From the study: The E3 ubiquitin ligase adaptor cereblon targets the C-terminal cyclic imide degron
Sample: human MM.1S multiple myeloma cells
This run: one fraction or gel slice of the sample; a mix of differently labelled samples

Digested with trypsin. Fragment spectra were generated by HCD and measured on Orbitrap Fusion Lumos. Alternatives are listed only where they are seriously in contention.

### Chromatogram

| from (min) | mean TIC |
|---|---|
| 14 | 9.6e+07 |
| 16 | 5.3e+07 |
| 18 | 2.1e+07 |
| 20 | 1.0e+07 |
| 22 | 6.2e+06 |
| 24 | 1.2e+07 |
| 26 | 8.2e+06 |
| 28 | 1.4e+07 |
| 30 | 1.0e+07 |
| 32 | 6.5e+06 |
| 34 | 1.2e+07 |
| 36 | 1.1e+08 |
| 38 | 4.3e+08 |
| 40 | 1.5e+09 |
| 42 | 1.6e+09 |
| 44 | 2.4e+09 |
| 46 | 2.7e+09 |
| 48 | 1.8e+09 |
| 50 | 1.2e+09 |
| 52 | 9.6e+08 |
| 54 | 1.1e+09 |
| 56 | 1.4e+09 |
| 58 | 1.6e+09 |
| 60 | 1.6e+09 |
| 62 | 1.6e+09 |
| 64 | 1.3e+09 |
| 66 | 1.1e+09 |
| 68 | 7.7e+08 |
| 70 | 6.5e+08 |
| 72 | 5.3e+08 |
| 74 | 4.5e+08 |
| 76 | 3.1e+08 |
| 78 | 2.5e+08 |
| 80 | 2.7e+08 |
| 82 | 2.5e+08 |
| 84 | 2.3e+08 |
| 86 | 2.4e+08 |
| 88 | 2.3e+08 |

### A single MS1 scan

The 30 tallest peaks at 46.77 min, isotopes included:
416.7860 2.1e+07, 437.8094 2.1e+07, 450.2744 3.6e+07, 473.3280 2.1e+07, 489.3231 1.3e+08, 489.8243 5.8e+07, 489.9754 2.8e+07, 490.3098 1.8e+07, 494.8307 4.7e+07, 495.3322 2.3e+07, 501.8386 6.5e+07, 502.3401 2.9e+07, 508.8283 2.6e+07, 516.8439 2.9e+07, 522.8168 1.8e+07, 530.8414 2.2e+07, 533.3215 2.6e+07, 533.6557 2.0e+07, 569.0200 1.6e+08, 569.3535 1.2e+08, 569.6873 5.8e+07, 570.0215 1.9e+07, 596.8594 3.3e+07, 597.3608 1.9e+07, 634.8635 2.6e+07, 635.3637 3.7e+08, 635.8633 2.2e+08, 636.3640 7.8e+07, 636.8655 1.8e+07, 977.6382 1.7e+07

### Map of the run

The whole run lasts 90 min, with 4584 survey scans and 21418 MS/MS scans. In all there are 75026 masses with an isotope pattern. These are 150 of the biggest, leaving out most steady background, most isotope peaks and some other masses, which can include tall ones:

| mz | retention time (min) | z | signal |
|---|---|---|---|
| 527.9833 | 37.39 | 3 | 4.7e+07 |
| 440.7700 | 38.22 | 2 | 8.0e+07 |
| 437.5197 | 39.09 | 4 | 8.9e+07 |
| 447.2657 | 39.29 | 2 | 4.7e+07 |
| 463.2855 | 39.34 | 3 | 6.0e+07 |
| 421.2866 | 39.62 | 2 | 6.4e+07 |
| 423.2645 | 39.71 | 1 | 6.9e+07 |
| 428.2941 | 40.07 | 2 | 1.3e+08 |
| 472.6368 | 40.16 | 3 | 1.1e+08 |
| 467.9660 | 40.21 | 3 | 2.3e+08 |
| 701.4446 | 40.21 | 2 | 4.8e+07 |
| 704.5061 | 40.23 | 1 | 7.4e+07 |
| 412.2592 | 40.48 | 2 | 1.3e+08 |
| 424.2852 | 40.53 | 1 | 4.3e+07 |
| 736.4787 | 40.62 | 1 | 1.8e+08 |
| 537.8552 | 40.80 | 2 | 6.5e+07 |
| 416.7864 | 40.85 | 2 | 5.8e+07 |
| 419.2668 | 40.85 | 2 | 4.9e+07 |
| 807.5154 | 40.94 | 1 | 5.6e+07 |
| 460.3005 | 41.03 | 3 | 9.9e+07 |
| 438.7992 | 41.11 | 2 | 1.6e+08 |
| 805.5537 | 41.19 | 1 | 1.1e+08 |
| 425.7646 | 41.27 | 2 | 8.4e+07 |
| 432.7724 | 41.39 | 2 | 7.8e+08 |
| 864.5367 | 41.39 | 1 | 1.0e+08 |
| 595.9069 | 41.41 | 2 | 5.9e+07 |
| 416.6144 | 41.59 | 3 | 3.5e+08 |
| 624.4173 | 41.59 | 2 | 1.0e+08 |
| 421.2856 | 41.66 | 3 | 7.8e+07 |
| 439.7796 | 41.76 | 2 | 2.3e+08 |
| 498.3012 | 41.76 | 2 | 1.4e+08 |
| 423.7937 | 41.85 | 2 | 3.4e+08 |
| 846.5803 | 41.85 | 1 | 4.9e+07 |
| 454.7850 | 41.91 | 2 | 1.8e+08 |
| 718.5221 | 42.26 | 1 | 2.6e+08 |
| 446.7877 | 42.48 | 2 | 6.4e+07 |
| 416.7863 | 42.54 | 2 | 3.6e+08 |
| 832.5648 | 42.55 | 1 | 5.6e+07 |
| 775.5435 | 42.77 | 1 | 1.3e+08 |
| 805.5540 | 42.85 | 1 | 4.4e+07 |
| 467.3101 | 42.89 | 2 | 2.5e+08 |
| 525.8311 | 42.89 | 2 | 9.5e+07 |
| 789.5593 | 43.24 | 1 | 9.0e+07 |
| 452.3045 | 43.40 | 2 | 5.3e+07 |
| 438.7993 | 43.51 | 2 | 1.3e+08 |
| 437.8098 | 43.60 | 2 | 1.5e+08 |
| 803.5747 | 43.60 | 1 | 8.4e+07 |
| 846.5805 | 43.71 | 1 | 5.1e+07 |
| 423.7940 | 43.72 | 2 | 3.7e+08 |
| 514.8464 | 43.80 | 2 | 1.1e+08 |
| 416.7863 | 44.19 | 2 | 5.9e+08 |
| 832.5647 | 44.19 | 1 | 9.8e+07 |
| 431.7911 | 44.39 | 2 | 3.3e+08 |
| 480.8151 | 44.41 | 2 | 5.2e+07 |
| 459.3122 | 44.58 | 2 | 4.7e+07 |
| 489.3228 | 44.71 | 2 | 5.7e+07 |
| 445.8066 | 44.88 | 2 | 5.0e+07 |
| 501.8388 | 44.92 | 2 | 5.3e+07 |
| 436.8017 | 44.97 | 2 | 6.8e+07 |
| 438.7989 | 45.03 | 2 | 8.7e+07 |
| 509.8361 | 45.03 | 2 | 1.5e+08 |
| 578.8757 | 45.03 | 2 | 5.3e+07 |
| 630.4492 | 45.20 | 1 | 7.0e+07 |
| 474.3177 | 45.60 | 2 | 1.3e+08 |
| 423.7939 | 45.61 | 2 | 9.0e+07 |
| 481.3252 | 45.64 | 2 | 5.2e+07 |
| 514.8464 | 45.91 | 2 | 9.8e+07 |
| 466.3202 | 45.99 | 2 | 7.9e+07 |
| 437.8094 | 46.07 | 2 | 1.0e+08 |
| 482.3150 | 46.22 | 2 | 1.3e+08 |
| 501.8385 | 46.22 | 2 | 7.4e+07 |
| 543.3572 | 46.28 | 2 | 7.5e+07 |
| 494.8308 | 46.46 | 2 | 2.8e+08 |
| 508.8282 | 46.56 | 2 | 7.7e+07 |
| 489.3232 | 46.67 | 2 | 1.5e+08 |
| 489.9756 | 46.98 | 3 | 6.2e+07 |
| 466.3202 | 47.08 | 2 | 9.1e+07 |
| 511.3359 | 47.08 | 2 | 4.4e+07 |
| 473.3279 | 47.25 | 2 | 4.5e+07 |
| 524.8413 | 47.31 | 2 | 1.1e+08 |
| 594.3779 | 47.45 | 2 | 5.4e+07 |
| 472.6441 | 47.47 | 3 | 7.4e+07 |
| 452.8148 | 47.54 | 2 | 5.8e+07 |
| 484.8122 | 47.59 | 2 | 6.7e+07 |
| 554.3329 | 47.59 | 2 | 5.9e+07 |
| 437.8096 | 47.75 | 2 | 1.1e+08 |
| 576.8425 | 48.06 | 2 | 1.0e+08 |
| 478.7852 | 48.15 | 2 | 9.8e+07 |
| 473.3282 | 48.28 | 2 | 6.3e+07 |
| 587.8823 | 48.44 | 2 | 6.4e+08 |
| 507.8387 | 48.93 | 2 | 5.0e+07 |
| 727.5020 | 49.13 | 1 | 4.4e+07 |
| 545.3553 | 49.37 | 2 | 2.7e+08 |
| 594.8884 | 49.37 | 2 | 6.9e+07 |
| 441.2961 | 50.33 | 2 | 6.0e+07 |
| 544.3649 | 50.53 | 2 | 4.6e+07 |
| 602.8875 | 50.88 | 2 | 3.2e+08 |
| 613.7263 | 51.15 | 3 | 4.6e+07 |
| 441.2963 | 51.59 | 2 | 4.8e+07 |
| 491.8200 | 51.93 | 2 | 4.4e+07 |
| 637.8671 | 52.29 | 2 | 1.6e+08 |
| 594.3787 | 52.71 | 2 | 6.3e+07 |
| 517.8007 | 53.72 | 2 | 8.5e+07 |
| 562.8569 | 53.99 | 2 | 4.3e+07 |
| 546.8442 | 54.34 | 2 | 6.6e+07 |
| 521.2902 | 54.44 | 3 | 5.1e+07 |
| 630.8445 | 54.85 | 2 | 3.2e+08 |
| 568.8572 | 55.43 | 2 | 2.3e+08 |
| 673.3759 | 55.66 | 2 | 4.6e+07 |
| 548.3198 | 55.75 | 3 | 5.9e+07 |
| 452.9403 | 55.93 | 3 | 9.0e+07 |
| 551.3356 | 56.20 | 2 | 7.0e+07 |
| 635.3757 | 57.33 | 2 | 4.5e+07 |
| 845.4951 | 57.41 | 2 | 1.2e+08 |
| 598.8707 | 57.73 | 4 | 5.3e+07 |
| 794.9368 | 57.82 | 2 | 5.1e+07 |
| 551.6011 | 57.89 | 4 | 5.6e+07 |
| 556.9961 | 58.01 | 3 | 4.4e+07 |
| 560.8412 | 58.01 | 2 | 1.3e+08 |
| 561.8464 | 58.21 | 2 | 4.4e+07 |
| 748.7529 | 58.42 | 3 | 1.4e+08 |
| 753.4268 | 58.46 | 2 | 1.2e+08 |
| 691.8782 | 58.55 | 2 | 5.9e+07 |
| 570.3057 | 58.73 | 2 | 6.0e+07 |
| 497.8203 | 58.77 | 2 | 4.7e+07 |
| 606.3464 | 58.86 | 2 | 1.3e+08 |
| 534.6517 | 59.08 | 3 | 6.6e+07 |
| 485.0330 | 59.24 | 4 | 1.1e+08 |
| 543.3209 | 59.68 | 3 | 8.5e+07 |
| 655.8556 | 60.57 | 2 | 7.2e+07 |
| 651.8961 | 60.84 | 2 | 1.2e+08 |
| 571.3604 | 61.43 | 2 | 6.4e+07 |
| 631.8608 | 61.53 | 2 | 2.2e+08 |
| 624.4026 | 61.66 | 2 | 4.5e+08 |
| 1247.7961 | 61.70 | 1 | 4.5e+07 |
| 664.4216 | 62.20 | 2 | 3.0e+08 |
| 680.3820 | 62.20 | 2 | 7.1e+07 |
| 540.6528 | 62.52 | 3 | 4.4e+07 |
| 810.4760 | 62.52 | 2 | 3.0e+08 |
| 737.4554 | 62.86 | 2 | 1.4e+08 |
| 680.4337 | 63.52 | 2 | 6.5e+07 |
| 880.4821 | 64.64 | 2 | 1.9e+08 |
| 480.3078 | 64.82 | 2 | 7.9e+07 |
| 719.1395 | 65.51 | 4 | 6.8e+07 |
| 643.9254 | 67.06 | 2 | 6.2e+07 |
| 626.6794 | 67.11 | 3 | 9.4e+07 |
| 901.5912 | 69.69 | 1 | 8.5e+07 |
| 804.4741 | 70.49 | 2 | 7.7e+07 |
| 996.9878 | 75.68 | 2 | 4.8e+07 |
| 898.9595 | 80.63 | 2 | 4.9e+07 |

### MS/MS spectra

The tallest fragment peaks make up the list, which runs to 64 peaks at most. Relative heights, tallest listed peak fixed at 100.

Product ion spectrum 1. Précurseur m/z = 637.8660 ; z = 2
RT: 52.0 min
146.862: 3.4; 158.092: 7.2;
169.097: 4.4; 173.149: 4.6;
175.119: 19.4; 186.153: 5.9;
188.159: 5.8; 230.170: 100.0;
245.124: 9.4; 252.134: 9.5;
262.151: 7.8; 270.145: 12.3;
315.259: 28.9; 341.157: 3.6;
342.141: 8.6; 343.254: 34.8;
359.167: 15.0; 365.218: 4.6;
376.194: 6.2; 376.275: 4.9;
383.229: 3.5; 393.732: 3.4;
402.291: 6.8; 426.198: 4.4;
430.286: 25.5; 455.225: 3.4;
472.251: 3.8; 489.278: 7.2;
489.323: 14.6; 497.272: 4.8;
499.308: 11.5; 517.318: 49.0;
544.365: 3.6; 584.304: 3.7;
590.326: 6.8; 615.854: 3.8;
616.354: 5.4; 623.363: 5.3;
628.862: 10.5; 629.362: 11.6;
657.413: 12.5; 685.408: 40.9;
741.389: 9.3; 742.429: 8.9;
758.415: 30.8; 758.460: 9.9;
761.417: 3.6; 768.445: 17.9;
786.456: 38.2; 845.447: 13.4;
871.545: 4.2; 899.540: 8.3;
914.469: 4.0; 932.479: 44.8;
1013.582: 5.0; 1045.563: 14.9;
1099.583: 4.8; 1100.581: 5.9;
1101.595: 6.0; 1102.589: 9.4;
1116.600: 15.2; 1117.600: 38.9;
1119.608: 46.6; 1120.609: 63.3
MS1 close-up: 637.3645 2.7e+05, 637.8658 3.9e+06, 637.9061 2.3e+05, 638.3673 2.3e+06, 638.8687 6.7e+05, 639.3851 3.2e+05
Proposed peptide: [+229.1629]-LSSPATLNSR (prob. 0.99)
From: Trypsin (P00761, Sus scrofa), a common contaminant
Fragment matches:
ion	m/z
y1-NH3	158.092
internal PA	169.097
y1	175.119
tag ion	230.170
y2-NH3	245.124
internal PAT-H2O	252.134
y2	262.151
internal PAT	270.145
a1	315.259
b1	343.254
y3-NH3	359.167
y3	376.194
internal PATL	383.229
a2	402.291
b2	430.286
y4-NH3	472.251
y4	489.278
a3	489.323
internal PATLN	497.272
b3-H2O	499.308
b3	517.318
internal PATLNS	584.304
y5	590.326
precursor-H2O²⁺	628.862
precursor-H2O²⁺ isotope	629.362
a5	657.413
b5	685.408
y7-NH3	741.389
y7	758.415
a6	758.460
b6-H2O	768.445
b6	786.456
y8	845.447
a7	871.545
b7	899.540
y9-H2O	914.469
y9	932.479
b8	1013.582

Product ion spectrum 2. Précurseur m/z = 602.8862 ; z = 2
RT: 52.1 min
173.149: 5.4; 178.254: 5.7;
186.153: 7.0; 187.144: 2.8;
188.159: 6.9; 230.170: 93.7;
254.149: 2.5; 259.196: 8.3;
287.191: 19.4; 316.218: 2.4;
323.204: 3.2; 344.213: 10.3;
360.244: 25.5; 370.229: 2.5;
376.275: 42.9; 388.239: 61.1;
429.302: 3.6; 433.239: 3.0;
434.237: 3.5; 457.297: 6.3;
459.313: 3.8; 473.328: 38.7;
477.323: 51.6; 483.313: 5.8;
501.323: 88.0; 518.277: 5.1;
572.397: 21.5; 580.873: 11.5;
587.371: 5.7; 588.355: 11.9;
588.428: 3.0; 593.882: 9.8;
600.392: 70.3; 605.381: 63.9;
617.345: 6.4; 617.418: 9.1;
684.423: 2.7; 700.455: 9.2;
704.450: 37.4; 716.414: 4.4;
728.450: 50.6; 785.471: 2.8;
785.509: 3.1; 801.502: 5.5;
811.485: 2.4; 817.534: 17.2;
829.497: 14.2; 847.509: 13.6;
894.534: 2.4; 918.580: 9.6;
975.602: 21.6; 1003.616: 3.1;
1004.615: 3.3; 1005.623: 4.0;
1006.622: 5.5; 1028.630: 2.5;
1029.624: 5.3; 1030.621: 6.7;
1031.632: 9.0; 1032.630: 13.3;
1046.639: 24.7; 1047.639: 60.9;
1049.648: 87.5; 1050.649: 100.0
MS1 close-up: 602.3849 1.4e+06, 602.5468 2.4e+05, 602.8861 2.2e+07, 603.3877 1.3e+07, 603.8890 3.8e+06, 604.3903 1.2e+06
Proposed peptide: [+229.1629]-GTLVQTK[+229.1629] (prob. 0.99)
From: Histone H1.3 (H1-3, P16402) (or a close relative)
Fragment matches:
ion	m/z
tag ion	230.170
a1	259.196
b1	287.191
y4-NH3²⁺	344.213
a2	360.244
b2-H2O	370.229
y1	376.275
b2	388.239
y2-H2O	459.313
a3	473.328
y2	477.323
b3-H2O	483.313
b3	501.323
a4	572.397
y3-H2O	587.371
y3-NH3	588.355
precursor-H2O²⁺	593.882
b4	600.392
y3	605.381
a5	700.455
y4	704.450
b5	728.450
a6	801.502
b6-H2O	811.485
y5	817.534
b6	829.497
y6	918.580

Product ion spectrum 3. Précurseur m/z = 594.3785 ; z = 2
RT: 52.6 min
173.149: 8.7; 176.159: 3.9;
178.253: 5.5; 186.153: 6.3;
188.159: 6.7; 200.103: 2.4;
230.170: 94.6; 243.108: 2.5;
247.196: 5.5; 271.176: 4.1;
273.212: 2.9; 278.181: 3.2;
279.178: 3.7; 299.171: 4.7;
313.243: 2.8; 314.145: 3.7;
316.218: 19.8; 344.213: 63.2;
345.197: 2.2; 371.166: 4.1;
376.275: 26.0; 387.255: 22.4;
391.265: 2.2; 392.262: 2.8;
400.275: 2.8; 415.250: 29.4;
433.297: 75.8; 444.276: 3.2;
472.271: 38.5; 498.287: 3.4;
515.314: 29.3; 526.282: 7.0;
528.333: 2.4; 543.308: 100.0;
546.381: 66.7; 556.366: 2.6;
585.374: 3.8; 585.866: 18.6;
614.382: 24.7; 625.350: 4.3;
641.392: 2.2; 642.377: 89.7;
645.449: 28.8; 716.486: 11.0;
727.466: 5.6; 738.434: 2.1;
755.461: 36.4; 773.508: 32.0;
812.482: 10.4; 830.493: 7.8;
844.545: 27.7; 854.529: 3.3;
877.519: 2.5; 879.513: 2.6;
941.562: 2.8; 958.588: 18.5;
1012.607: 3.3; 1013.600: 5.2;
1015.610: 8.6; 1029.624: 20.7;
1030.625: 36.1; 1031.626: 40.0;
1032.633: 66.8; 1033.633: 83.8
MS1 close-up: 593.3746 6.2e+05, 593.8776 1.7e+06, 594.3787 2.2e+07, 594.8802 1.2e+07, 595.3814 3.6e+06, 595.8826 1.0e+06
Proposed peptide: [+229.1629]-NAGAVIGK[+229.1629] (prob. 0.99)
From: Heterogeneous nuclear ribonucleoprotein K (HNRNPK, P61978)
Fragment matches:
ion	m/z
internal AGA	200.103
tag ion	230.170
internal AGAV	299.171
a1	316.218
b1	344.213
y1	376.275
y6²⁺	387.255
b2	415.250
y2	433.297
a3	444.276
b3	472.271
a4	515.314
b4-NH3	526.282
b4	543.308
y3	546.381
precursor-H2O²⁺	585.374
precursor-NH3²⁺	585.866
a5	614.382
b5-NH3	625.350
b5	642.377
y4	645.449
y5	716.486
a6	727.466
b6-NH3	738.434
b6	755.461
y6	773.508
b7	812.482
y7	844.545

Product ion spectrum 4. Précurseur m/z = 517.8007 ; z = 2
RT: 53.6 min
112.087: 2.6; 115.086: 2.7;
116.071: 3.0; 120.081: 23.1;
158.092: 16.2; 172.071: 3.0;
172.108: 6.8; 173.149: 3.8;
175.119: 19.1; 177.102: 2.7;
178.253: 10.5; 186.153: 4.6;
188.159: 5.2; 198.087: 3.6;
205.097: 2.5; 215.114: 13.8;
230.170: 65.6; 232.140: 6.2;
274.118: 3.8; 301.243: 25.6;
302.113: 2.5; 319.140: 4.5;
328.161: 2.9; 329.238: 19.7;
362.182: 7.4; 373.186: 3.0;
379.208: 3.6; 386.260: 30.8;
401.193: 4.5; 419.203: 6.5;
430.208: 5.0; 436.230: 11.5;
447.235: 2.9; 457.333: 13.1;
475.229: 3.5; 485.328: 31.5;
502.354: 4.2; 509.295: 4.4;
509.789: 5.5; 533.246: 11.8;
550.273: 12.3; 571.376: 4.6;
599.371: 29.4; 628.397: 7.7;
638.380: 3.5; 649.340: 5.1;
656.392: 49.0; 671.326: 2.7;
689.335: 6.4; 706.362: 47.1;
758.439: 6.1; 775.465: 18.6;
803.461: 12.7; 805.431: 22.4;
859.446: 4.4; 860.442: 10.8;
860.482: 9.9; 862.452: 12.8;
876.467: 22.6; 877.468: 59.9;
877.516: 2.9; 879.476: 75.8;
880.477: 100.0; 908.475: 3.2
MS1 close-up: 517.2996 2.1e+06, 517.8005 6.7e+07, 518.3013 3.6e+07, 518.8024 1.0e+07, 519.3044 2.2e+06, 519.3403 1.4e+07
Proposed peptide: [+229.1629]-VGVNGFGR (prob. 0.99)
From: Glyceraldehyde-3-phosphate dehydrogenase (GAPDH, P04406)
Fragment matches:
ion	m/z
immonium R-NH3	112.087
immonium F	120.081
y1-NH3	158.092
internal NG	172.071
y1	175.119
internal GF-CO	177.102
internal GF	205.097
y2-NH3	215.114
tag ion	230.170
y2	232.140
a1	301.243
internal NGF	319.140
internal GVNG	328.161
b1	329.238
y3-NH3	362.182
y3	379.208
b2	386.260
y4-NH3	419.203
y4	436.230
a3	457.333
b3	485.328
y5-NH3	533.246
y5	550.273
a4	571.376
b4	599.371
a5	628.397
b5-H2O	638.380
y6	649.340
b5	656.392
y7-NH3	689.335
y7	706.362
a6	775.465
b6	803.461
b7	860.482

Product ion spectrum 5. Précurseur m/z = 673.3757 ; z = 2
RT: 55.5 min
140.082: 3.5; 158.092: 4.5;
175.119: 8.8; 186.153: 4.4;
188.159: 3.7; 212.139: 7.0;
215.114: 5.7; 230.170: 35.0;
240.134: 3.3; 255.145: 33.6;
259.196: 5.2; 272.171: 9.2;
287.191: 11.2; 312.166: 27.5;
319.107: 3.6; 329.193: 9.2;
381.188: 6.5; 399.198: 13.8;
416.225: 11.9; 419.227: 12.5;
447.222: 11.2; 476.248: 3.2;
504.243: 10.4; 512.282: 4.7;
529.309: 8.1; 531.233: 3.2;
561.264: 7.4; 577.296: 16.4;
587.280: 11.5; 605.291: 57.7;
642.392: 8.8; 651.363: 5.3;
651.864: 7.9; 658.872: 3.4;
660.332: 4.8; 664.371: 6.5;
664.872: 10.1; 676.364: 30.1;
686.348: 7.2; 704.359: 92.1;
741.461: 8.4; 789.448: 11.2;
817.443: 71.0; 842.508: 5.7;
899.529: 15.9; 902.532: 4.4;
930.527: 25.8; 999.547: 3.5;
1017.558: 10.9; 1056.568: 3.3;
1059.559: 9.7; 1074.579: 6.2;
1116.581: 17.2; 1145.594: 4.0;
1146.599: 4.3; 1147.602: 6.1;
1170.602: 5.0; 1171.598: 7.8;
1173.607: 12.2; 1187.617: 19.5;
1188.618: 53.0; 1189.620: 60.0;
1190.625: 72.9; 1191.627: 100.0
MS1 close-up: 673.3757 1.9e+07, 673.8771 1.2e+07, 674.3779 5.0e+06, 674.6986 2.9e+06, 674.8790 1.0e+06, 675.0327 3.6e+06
Proposed peptide: [+229.1629]-GC[+57.0215]GTVLLSGPR (prob. 0.99)
From: Large ribosomal subunit protein eL18 (RPL18, Q07020)
Fragment matches:
ion	m/z
y1-NH3	158.092
y1	175.119
tag ion	230.170
y2-NH3	255.145
a1	259.196
y2	272.171
b1	287.191
y3-NH3	312.166
internal C[+57.0215]GT	319.107
y3	329.193
y4-NH3	399.198
y4	416.225
a2	419.227
b2	447.222
a3	476.248
b3	504.243
y5-NH3	512.282
y5	529.309
a4	577.296
b4-H2O	587.280
b4	605.291
y6	642.392
precursor-H2O²⁺	664.371
precursor-H2O²⁺ isotope	664.872
a5	676.364
b5-H2O	686.348
b5	704.359
y7	741.461
a6	789.448
b6	817.443
y8	842.508
y9	899.529
a7	902.532
b7	930.527
b8-H2O	999.547
b8	1017.558
b9-H2O	1056.568
y10	1059.559
b9	1074.579

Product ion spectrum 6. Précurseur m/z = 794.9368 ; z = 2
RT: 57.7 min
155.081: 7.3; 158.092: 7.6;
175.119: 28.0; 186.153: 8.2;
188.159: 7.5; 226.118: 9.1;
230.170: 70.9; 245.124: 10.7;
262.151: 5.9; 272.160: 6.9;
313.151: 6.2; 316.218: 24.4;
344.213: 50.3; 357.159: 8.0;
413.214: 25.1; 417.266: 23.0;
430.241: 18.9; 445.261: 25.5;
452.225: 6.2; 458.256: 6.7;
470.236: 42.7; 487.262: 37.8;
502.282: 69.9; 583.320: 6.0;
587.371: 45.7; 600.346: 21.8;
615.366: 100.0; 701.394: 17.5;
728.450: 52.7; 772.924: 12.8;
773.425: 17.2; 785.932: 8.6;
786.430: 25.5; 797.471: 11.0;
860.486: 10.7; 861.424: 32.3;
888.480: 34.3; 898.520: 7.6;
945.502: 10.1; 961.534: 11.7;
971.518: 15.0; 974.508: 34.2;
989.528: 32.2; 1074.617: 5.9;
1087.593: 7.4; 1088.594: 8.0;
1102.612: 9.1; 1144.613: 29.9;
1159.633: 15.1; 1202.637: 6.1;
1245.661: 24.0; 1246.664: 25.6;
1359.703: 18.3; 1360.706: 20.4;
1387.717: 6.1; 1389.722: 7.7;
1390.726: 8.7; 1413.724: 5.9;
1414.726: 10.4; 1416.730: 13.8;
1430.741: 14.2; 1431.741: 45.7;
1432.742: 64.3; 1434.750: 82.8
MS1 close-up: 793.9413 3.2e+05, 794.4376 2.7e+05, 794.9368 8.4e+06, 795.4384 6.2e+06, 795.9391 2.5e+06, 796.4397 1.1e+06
Proposed peptide: [+229.1629]-NTGIIC[+57.0215]TIGPASR (prob. 0.99)
From: Pyruvate kinase PKM (PKM, P14618)
Fragment matches:
ion	m/z
internal GP	155.081
y1-NH3	158.092
y1	175.119
internal GPA	226.118
tag ion	230.170
y2-NH3	245.124
y2	262.151
internal TGI	272.160
internal GPAS	313.151
a1	316.218
b1	344.213
y4-NH3	413.214
a2	417.266
y4	430.241
b2	445.261
y5-NH3	470.236
y5	487.262
b3	502.282
y6-NH3	583.320
a4	587.371
y6	600.346
b4	615.366
y7	701.394
b5	728.450
precursor-H2O²⁺	785.932
precursor-NH3²⁺	786.430
a6	860.486
y8	861.424
b6	888.480
a7	961.534
b7-H2O	971.518
y9	974.508
b7	989.528
a8	1074.617
y10	1087.593
y10 isotope	1088.594
b8	1102.612
y11	1144.613
b9	1159.633
y12	1245.661
y12 isotope	1246.664

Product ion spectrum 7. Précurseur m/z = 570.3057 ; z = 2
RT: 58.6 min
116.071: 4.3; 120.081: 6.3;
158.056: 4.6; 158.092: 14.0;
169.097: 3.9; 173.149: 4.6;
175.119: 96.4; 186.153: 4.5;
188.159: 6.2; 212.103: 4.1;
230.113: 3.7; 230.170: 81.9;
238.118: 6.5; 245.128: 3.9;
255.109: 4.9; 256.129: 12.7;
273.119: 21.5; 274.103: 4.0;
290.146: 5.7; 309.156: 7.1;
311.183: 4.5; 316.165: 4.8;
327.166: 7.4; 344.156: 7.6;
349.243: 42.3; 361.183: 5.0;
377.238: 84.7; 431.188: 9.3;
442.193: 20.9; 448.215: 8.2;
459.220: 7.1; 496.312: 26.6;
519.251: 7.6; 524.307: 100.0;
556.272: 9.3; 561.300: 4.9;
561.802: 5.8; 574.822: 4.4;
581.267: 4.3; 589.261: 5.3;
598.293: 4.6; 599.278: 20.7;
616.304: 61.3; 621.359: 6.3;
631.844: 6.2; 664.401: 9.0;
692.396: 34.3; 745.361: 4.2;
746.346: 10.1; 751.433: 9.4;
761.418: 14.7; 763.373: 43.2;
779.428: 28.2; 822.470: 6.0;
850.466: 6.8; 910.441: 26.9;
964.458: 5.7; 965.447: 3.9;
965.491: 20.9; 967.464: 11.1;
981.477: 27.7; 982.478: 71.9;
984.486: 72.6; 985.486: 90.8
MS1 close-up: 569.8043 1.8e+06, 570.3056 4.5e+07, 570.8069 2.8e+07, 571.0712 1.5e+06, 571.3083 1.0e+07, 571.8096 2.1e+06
Proposed peptide: [+229.1629]-FFPASADR (prob. 0.99)
From: Protein disulfide-isomerase (P4HB, P07237)
Fragment matches:
ion	m/z
immonium F	120.081
y1-NH3	158.092
internal PA	169.097
y1	175.119
internal ASA-H2O	212.103
internal ASA	230.113
tag ion	230.170
internal PAS-H2O	238.118
internal FP	245.128
internal PAS	256.129
y2-NH3	273.119
internal SAD	274.103
y2	290.146
internal FPA	316.165
internal PASA	327.166
y3-NH3	344.156
a1	349.243
y3	361.183
b1	377.238
y4-NH3	431.188
internal PASAD	442.193
y4	448.215
a2	496.312
y5	519.251
b2	524.307
precursor-H2O²⁺	561.300
precursor-H2O²⁺ isotope	561.802
y6-H2O	598.293
y6-NH3	599.278
y6	616.304
b3	621.359
a4	664.401
b4	692.396
y7-H2O	745.361
y7-NH3	746.346
a5	751.433
b5-H2O	761.418
y7	763.373
b5	779.428
a6	822.470
b6	850.466
b7	965.491

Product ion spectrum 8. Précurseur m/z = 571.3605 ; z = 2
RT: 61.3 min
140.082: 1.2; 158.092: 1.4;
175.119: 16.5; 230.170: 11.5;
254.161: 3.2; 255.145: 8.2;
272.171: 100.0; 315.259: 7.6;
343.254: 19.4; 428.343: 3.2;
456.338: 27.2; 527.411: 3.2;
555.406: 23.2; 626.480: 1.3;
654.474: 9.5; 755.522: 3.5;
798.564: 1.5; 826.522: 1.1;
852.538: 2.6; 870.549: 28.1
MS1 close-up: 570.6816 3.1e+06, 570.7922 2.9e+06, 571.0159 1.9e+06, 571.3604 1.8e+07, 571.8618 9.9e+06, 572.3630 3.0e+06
Proposed peptide: [+229.1629]-LLVVTDPR (prob. 0.99)
From: Small ribosomal subunit protein uS2B (RPSA2, A0A8I5KQE6) (or a close relative)
Fragment matches:
ion	m/z
y1-NH3	158.092
y1	175.119
tag ion	230.170
y2-H2O	254.161
y2-NH3	255.145
y2	272.171
a1	315.259
b1	343.254
a2	428.343
b2	456.338
a3	527.411
b3	555.406
a4	626.480
b4	654.474
b5	755.522
b6-H2O	852.538
b6	870.549

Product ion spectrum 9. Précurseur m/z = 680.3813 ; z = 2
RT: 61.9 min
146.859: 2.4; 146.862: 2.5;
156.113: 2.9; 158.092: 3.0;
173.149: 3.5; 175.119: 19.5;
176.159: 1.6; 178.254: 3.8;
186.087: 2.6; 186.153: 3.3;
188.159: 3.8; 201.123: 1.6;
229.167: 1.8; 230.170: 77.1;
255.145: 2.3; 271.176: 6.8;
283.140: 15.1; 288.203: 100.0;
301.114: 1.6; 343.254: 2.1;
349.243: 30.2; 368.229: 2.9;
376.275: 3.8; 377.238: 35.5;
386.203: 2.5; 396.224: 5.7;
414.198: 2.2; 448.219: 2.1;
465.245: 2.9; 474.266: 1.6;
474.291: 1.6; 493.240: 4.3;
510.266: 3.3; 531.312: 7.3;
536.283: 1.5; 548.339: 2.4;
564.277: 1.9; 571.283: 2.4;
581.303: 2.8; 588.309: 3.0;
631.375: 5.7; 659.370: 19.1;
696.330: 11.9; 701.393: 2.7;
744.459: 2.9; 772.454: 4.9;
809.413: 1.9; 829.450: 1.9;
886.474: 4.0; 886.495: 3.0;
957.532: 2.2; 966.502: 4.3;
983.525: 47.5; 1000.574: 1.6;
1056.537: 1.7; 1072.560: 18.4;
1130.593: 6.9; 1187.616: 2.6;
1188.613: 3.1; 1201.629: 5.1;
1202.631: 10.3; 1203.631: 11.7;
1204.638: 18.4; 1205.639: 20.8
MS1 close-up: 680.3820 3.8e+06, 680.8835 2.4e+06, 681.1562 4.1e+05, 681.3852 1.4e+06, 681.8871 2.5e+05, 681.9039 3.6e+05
Proposed peptide: [+229.1629]-FPGQLNADLR (prob. 0.99)
From: Tubulin beta-4B chain (TUBB4B, P68371) (or a close relative)
Fragment matches:
ion	m/z
y1-NH3	158.092
y1	175.119
internal GQ	186.087
tag ion	230.170
y2-NH3	271.176
internal PGQ	283.140
y2	288.203
internal NAD	301.114
a1	349.243
b1	377.238
y3-NH3	386.203
internal PGQL	396.224
internal LNAD	414.198
y4	474.266
b2	474.291
internal PGQLN	510.266
b3	531.312
y5-NH3	571.283
internal PGQLNA	581.303
y5	588.309
a4	631.375
b4	659.370
y6	701.393
a5	744.459
b5	772.454
y7	829.450
y8	886.474
b6	886.495
b7	957.532
y9-NH3	966.502
y9	983.525
b8	1072.560

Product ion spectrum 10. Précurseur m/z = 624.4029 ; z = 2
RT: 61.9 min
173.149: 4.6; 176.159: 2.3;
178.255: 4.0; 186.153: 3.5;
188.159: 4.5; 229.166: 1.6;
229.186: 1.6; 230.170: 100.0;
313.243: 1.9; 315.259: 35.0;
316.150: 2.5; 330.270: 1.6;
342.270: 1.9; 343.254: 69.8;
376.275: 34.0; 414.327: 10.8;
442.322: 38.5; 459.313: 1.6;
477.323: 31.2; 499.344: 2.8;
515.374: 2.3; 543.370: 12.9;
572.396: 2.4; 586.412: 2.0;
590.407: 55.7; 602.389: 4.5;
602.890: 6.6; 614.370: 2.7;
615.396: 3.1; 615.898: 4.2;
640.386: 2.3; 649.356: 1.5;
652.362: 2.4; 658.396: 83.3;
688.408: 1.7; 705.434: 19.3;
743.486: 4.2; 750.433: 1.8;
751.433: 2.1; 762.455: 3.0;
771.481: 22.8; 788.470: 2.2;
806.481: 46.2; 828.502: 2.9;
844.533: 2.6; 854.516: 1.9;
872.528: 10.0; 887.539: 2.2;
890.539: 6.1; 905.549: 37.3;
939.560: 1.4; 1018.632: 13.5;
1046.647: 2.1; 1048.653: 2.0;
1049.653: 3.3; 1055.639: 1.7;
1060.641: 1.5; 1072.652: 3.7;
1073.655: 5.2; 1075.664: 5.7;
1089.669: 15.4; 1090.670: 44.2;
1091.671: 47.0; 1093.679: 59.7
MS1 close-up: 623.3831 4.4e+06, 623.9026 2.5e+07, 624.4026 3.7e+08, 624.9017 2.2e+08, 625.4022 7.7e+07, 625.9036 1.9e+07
Proposed peptide: [+229.1629]-LVTDLTK[+229.1629] (prob. 0.99)
From: Albumin (ALB, P02769, Bos taurus)
Fragment matches:
ion	m/z
tag ion	230.170
a1	315.259
internal VTD	316.150
b1	343.254
y1	376.275
a2	414.327
b2	442.322
y2-H2O	459.313
y2	477.323
a3	515.374
b3	543.370
y3-H2O	572.396
y3	590.407
precursor-H2O²⁺	615.396
precursor-H2O²⁺ isotope	615.898
b4-H2O	640.386
b4	658.396
y4-NH3	688.408
y4	705.434
a5	743.486
b5	771.481
y5-H2O	788.470
y5	806.481
a6	844.533
b6-H2O	854.516
b6	872.528
y6-H2O	887.539
y6	905.549

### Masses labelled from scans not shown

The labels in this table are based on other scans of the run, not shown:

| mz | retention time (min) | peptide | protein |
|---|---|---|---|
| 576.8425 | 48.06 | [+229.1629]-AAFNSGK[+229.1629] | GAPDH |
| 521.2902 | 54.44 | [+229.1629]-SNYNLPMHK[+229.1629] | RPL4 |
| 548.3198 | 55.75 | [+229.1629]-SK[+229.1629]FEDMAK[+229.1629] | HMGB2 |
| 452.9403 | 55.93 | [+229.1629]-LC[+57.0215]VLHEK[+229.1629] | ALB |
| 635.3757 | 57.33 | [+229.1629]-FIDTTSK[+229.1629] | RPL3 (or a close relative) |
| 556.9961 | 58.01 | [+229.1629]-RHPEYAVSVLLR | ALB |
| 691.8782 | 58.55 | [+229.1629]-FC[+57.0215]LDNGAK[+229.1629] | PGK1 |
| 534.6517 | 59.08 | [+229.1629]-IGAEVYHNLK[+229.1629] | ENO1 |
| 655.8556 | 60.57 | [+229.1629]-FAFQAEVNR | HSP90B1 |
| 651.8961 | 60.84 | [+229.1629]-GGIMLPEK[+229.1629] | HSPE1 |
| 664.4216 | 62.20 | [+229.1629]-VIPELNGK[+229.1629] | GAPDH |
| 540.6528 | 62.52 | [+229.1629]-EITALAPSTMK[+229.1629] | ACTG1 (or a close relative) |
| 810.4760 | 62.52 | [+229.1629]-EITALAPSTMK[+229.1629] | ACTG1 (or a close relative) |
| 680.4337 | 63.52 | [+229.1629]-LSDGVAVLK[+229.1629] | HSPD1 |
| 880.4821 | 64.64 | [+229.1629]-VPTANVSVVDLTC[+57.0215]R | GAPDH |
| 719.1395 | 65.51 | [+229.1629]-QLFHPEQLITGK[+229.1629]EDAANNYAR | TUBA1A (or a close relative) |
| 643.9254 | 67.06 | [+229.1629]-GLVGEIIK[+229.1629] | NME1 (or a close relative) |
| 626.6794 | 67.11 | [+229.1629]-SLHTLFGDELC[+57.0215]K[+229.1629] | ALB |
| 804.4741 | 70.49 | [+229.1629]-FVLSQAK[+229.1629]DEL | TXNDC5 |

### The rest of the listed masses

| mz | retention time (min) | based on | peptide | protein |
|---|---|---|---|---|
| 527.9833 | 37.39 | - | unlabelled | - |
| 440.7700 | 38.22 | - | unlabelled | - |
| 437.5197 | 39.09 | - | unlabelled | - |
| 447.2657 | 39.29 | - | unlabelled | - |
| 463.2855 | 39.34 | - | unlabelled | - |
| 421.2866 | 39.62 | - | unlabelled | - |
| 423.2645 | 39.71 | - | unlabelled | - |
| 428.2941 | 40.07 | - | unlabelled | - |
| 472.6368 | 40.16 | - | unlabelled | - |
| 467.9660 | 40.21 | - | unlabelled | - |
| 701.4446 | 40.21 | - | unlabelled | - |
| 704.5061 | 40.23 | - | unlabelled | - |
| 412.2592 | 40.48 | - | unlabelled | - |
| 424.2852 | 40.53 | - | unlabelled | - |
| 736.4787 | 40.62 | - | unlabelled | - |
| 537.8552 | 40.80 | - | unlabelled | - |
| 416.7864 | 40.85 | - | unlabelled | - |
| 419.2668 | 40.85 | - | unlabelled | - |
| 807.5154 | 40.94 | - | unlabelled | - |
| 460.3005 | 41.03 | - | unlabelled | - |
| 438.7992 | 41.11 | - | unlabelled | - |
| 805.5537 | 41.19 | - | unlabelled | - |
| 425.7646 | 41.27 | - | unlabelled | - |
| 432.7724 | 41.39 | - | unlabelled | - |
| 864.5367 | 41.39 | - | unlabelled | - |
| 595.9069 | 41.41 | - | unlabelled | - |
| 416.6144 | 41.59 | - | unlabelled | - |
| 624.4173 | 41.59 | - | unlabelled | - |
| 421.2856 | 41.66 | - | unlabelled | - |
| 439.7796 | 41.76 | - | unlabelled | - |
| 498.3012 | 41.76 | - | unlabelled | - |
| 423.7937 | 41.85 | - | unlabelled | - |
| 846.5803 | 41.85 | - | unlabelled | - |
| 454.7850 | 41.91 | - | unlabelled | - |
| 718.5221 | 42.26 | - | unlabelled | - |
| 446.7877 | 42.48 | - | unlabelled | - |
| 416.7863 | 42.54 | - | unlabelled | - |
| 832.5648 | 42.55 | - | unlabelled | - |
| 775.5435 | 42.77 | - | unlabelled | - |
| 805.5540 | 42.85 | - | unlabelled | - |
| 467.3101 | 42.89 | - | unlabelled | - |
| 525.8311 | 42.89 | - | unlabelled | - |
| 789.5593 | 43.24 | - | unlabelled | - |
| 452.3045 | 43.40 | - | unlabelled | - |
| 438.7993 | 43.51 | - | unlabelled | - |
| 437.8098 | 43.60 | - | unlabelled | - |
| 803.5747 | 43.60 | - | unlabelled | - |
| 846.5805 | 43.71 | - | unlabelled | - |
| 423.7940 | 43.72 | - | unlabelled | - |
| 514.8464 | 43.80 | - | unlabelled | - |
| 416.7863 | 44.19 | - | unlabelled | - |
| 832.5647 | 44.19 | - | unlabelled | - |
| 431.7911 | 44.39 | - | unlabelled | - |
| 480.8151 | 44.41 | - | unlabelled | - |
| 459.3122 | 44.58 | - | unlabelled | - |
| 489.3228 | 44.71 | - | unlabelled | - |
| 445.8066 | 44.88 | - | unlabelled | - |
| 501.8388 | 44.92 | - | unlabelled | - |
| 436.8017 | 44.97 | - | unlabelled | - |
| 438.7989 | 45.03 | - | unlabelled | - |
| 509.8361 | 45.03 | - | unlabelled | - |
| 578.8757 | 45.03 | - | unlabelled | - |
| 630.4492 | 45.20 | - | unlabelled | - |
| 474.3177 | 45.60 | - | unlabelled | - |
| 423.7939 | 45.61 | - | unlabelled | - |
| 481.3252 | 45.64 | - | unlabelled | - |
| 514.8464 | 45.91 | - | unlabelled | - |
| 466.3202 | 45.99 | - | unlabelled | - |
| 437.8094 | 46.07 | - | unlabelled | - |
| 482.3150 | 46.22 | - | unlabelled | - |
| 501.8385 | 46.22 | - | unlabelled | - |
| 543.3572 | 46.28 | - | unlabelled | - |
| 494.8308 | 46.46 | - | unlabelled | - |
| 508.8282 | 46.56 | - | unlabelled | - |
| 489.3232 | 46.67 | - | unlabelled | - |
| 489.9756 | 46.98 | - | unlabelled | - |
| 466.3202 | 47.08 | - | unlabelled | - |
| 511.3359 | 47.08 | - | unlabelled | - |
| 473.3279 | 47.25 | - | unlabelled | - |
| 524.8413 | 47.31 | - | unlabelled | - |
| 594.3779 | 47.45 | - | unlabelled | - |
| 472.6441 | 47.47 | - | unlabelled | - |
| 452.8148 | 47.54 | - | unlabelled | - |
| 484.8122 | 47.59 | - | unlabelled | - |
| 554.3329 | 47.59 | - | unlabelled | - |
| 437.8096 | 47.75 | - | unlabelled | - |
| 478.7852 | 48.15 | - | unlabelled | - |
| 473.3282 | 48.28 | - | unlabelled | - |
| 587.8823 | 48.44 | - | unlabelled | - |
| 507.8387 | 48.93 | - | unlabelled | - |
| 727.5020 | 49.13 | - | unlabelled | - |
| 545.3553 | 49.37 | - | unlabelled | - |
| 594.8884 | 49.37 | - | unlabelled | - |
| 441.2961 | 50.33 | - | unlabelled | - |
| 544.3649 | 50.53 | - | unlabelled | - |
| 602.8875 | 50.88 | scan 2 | [+229.1629]-GTLVQTK[+229.1629] | H1-3 (or a close relative) |
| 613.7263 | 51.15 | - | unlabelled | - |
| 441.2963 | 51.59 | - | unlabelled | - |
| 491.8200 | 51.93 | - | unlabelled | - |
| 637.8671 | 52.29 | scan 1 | [+229.1629]-LSSPATLNSR | Trypsin (P00761) of Sus scrofa, a contaminant |
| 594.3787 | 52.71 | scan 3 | [+229.1629]-NAGAVIGK[+229.1629] | HNRNPK |
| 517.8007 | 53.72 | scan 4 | [+229.1629]-VGVNGFGR | GAPDH |
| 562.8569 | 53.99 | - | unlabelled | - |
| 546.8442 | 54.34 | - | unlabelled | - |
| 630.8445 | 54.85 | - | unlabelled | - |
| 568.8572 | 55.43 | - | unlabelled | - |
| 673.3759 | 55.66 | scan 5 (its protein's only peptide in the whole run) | [+229.1629]-GC[+57.0215]GTVLLSGPR | RPL18 (rests on one peptide) |
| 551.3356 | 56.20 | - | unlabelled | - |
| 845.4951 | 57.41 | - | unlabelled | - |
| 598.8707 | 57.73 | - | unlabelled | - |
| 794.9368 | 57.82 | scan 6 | [+229.1629]-NTGIIC[+57.0215]TIGPASR | PKM |
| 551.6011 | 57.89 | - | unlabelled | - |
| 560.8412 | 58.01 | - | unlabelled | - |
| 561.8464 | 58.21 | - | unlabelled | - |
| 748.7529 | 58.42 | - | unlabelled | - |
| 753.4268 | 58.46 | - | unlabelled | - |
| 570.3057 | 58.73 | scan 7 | [+229.1629]-FFPASADR | P4HB |
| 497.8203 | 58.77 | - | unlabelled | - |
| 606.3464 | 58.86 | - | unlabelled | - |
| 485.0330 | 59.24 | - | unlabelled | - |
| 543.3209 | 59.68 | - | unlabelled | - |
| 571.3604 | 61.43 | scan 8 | [+229.1629]-LLVVTDPR | RPSA2 (or a close relative) |
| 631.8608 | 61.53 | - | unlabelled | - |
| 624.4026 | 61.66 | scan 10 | [+229.1629]-LVTDLTK[+229.1629] | ALB |
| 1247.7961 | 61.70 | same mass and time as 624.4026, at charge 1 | [+229.1629]-LVTDLTK[+229.1629] | ALB |
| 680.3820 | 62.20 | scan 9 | [+229.1629]-FPGQLNADLR | TUBB4B (or a close relative) |
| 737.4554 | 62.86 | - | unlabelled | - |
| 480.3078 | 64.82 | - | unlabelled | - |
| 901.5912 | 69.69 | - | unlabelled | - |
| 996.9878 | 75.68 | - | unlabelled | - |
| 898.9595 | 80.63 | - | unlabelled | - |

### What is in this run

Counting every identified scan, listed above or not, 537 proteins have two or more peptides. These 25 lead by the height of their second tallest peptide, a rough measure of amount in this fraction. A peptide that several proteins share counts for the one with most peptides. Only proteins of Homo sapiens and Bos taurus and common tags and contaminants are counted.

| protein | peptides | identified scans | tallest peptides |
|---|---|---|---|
| Histone H1.3 (H1-3, P16402) | 8 | 24 | 3.7e+08 3.2e+08 1.6e+07 |
| Glyceraldehyde-3-phosphate dehydrogenase (GAPDH, P04406) | 11 | 35 | 3.0e+08 1.9e+08 1.0e+08 |
| Trypsin (P00761, Sus scrofa), a common contaminant | 2 | 8 | 4.1e+08 1.6e+08 |
| Albumin (ALB, P02769, Bos taurus) | 28 | 87 | 4.5e+08 9.4e+07 9.0e+07 |
| Elongation factor 1-alpha 1 (EEF1A1, P68104) (or a close relative) | 11 | 26 | 2.5e+08 8.2e+07 2.6e+07 |
| Large ribosomal subunit protein uL5 (RPL11, P62913) | 3 | 7 | 2.1e+08 7.3e+07 6.5e+06 |
| Actin, cytoplasmic 2 (ACTG1, P63261) (or a close relative) | 12 | 57 | 3.0e+08 6.4e+07 4.4e+07 |
| 10 kDa heat shock protein, mitochondrial (HSPE1, P61604) | 4 | 11 | 1.2e+08 6.0e+07 8.5e+06 |
| Heterogeneous nuclear ribonucleoprotein K (HNRNPK, P61978) | 2 | 6 | 6.3e+07 4.7e+07 |
| Thioredoxin domain-containing protein 5 (TXNDC5, Q8NBS9) | 10 | 24 | 7.7e+07 4.2e+07 1.3e+07 |
| ATP synthase F(1) complex subunit alpha, mitochondrial (ATP5F1A, P25705) | 8 | 18 | 6.7e+07 4.1e+07 3.3e+07 |
| Elongation factor 2 (EEF2, P13639) | 12 | 38 | 6.1e+07 3.7e+07 3.4e+07 |
| Phosphoglycerate kinase 1 (PGK1, P00558) | 10 | 21 | 5.9e+07 3.7e+07 7.9e+06 |
| Nucleolin (NCL, P19338) | 9 | 16 | 5.1e+07 3.6e+07 2.0e+07 |
| Endoplasmin (HSP90B1, P14625) | 11 | 27 | 7.2e+07 3.5e+07 2.5e+07 |
| Alpha-enolase (ENO1, P06733) | 7 | 16 | 6.6e+07 3.5e+07 2.4e+07 |
| Stress-70 protein, mitochondrial (HSPA9, P38646) | 4 | 11 | 3.4e+07 3.0e+07 1.1e+07 |
| Large ribosomal subunit protein uL3 (RPL3, P39023) | 6 | 16 | 4.5e+07 2.9e+07 1.1e+07 |
| Tubulin alpha-1A chain (TUBA1A, Q71U36) (or a close relative) | 6 | 24 | 6.8e+07 2.8e+07 2.0e+07 |
| Nucleophosmin (NPM1, P06748) | 6 | 11 | 3.7e+07 2.8e+07 5.5e+06 |
| Small ribosomal subunit protein eS1 (RPS3A, P61247) | 7 | 22 | 3.5e+07 2.7e+07 1.8e+07 |
| Poly [ADP-ribose] polymerase 1 (PARP1, P09874) | 7 | 17 | 3.0e+07 2.7e+07 8.1e+06 |
| Large ribosomal subunit protein eL8 (RPL7A, P62424) | 6 | 14 | 3.6e+07 2.7e+07 7.1e+06 |
| Coronin-1A (CORO1A, P31146) | 5 | 14 | 3.1e+07 2.7e+07 7.7e+06 |
| Heterogeneous nuclear ribonucleoprotein U (HNRNPU, Q00839) | 8 | 21 | 4.9e+07 2.5e+07 2.1e+07 |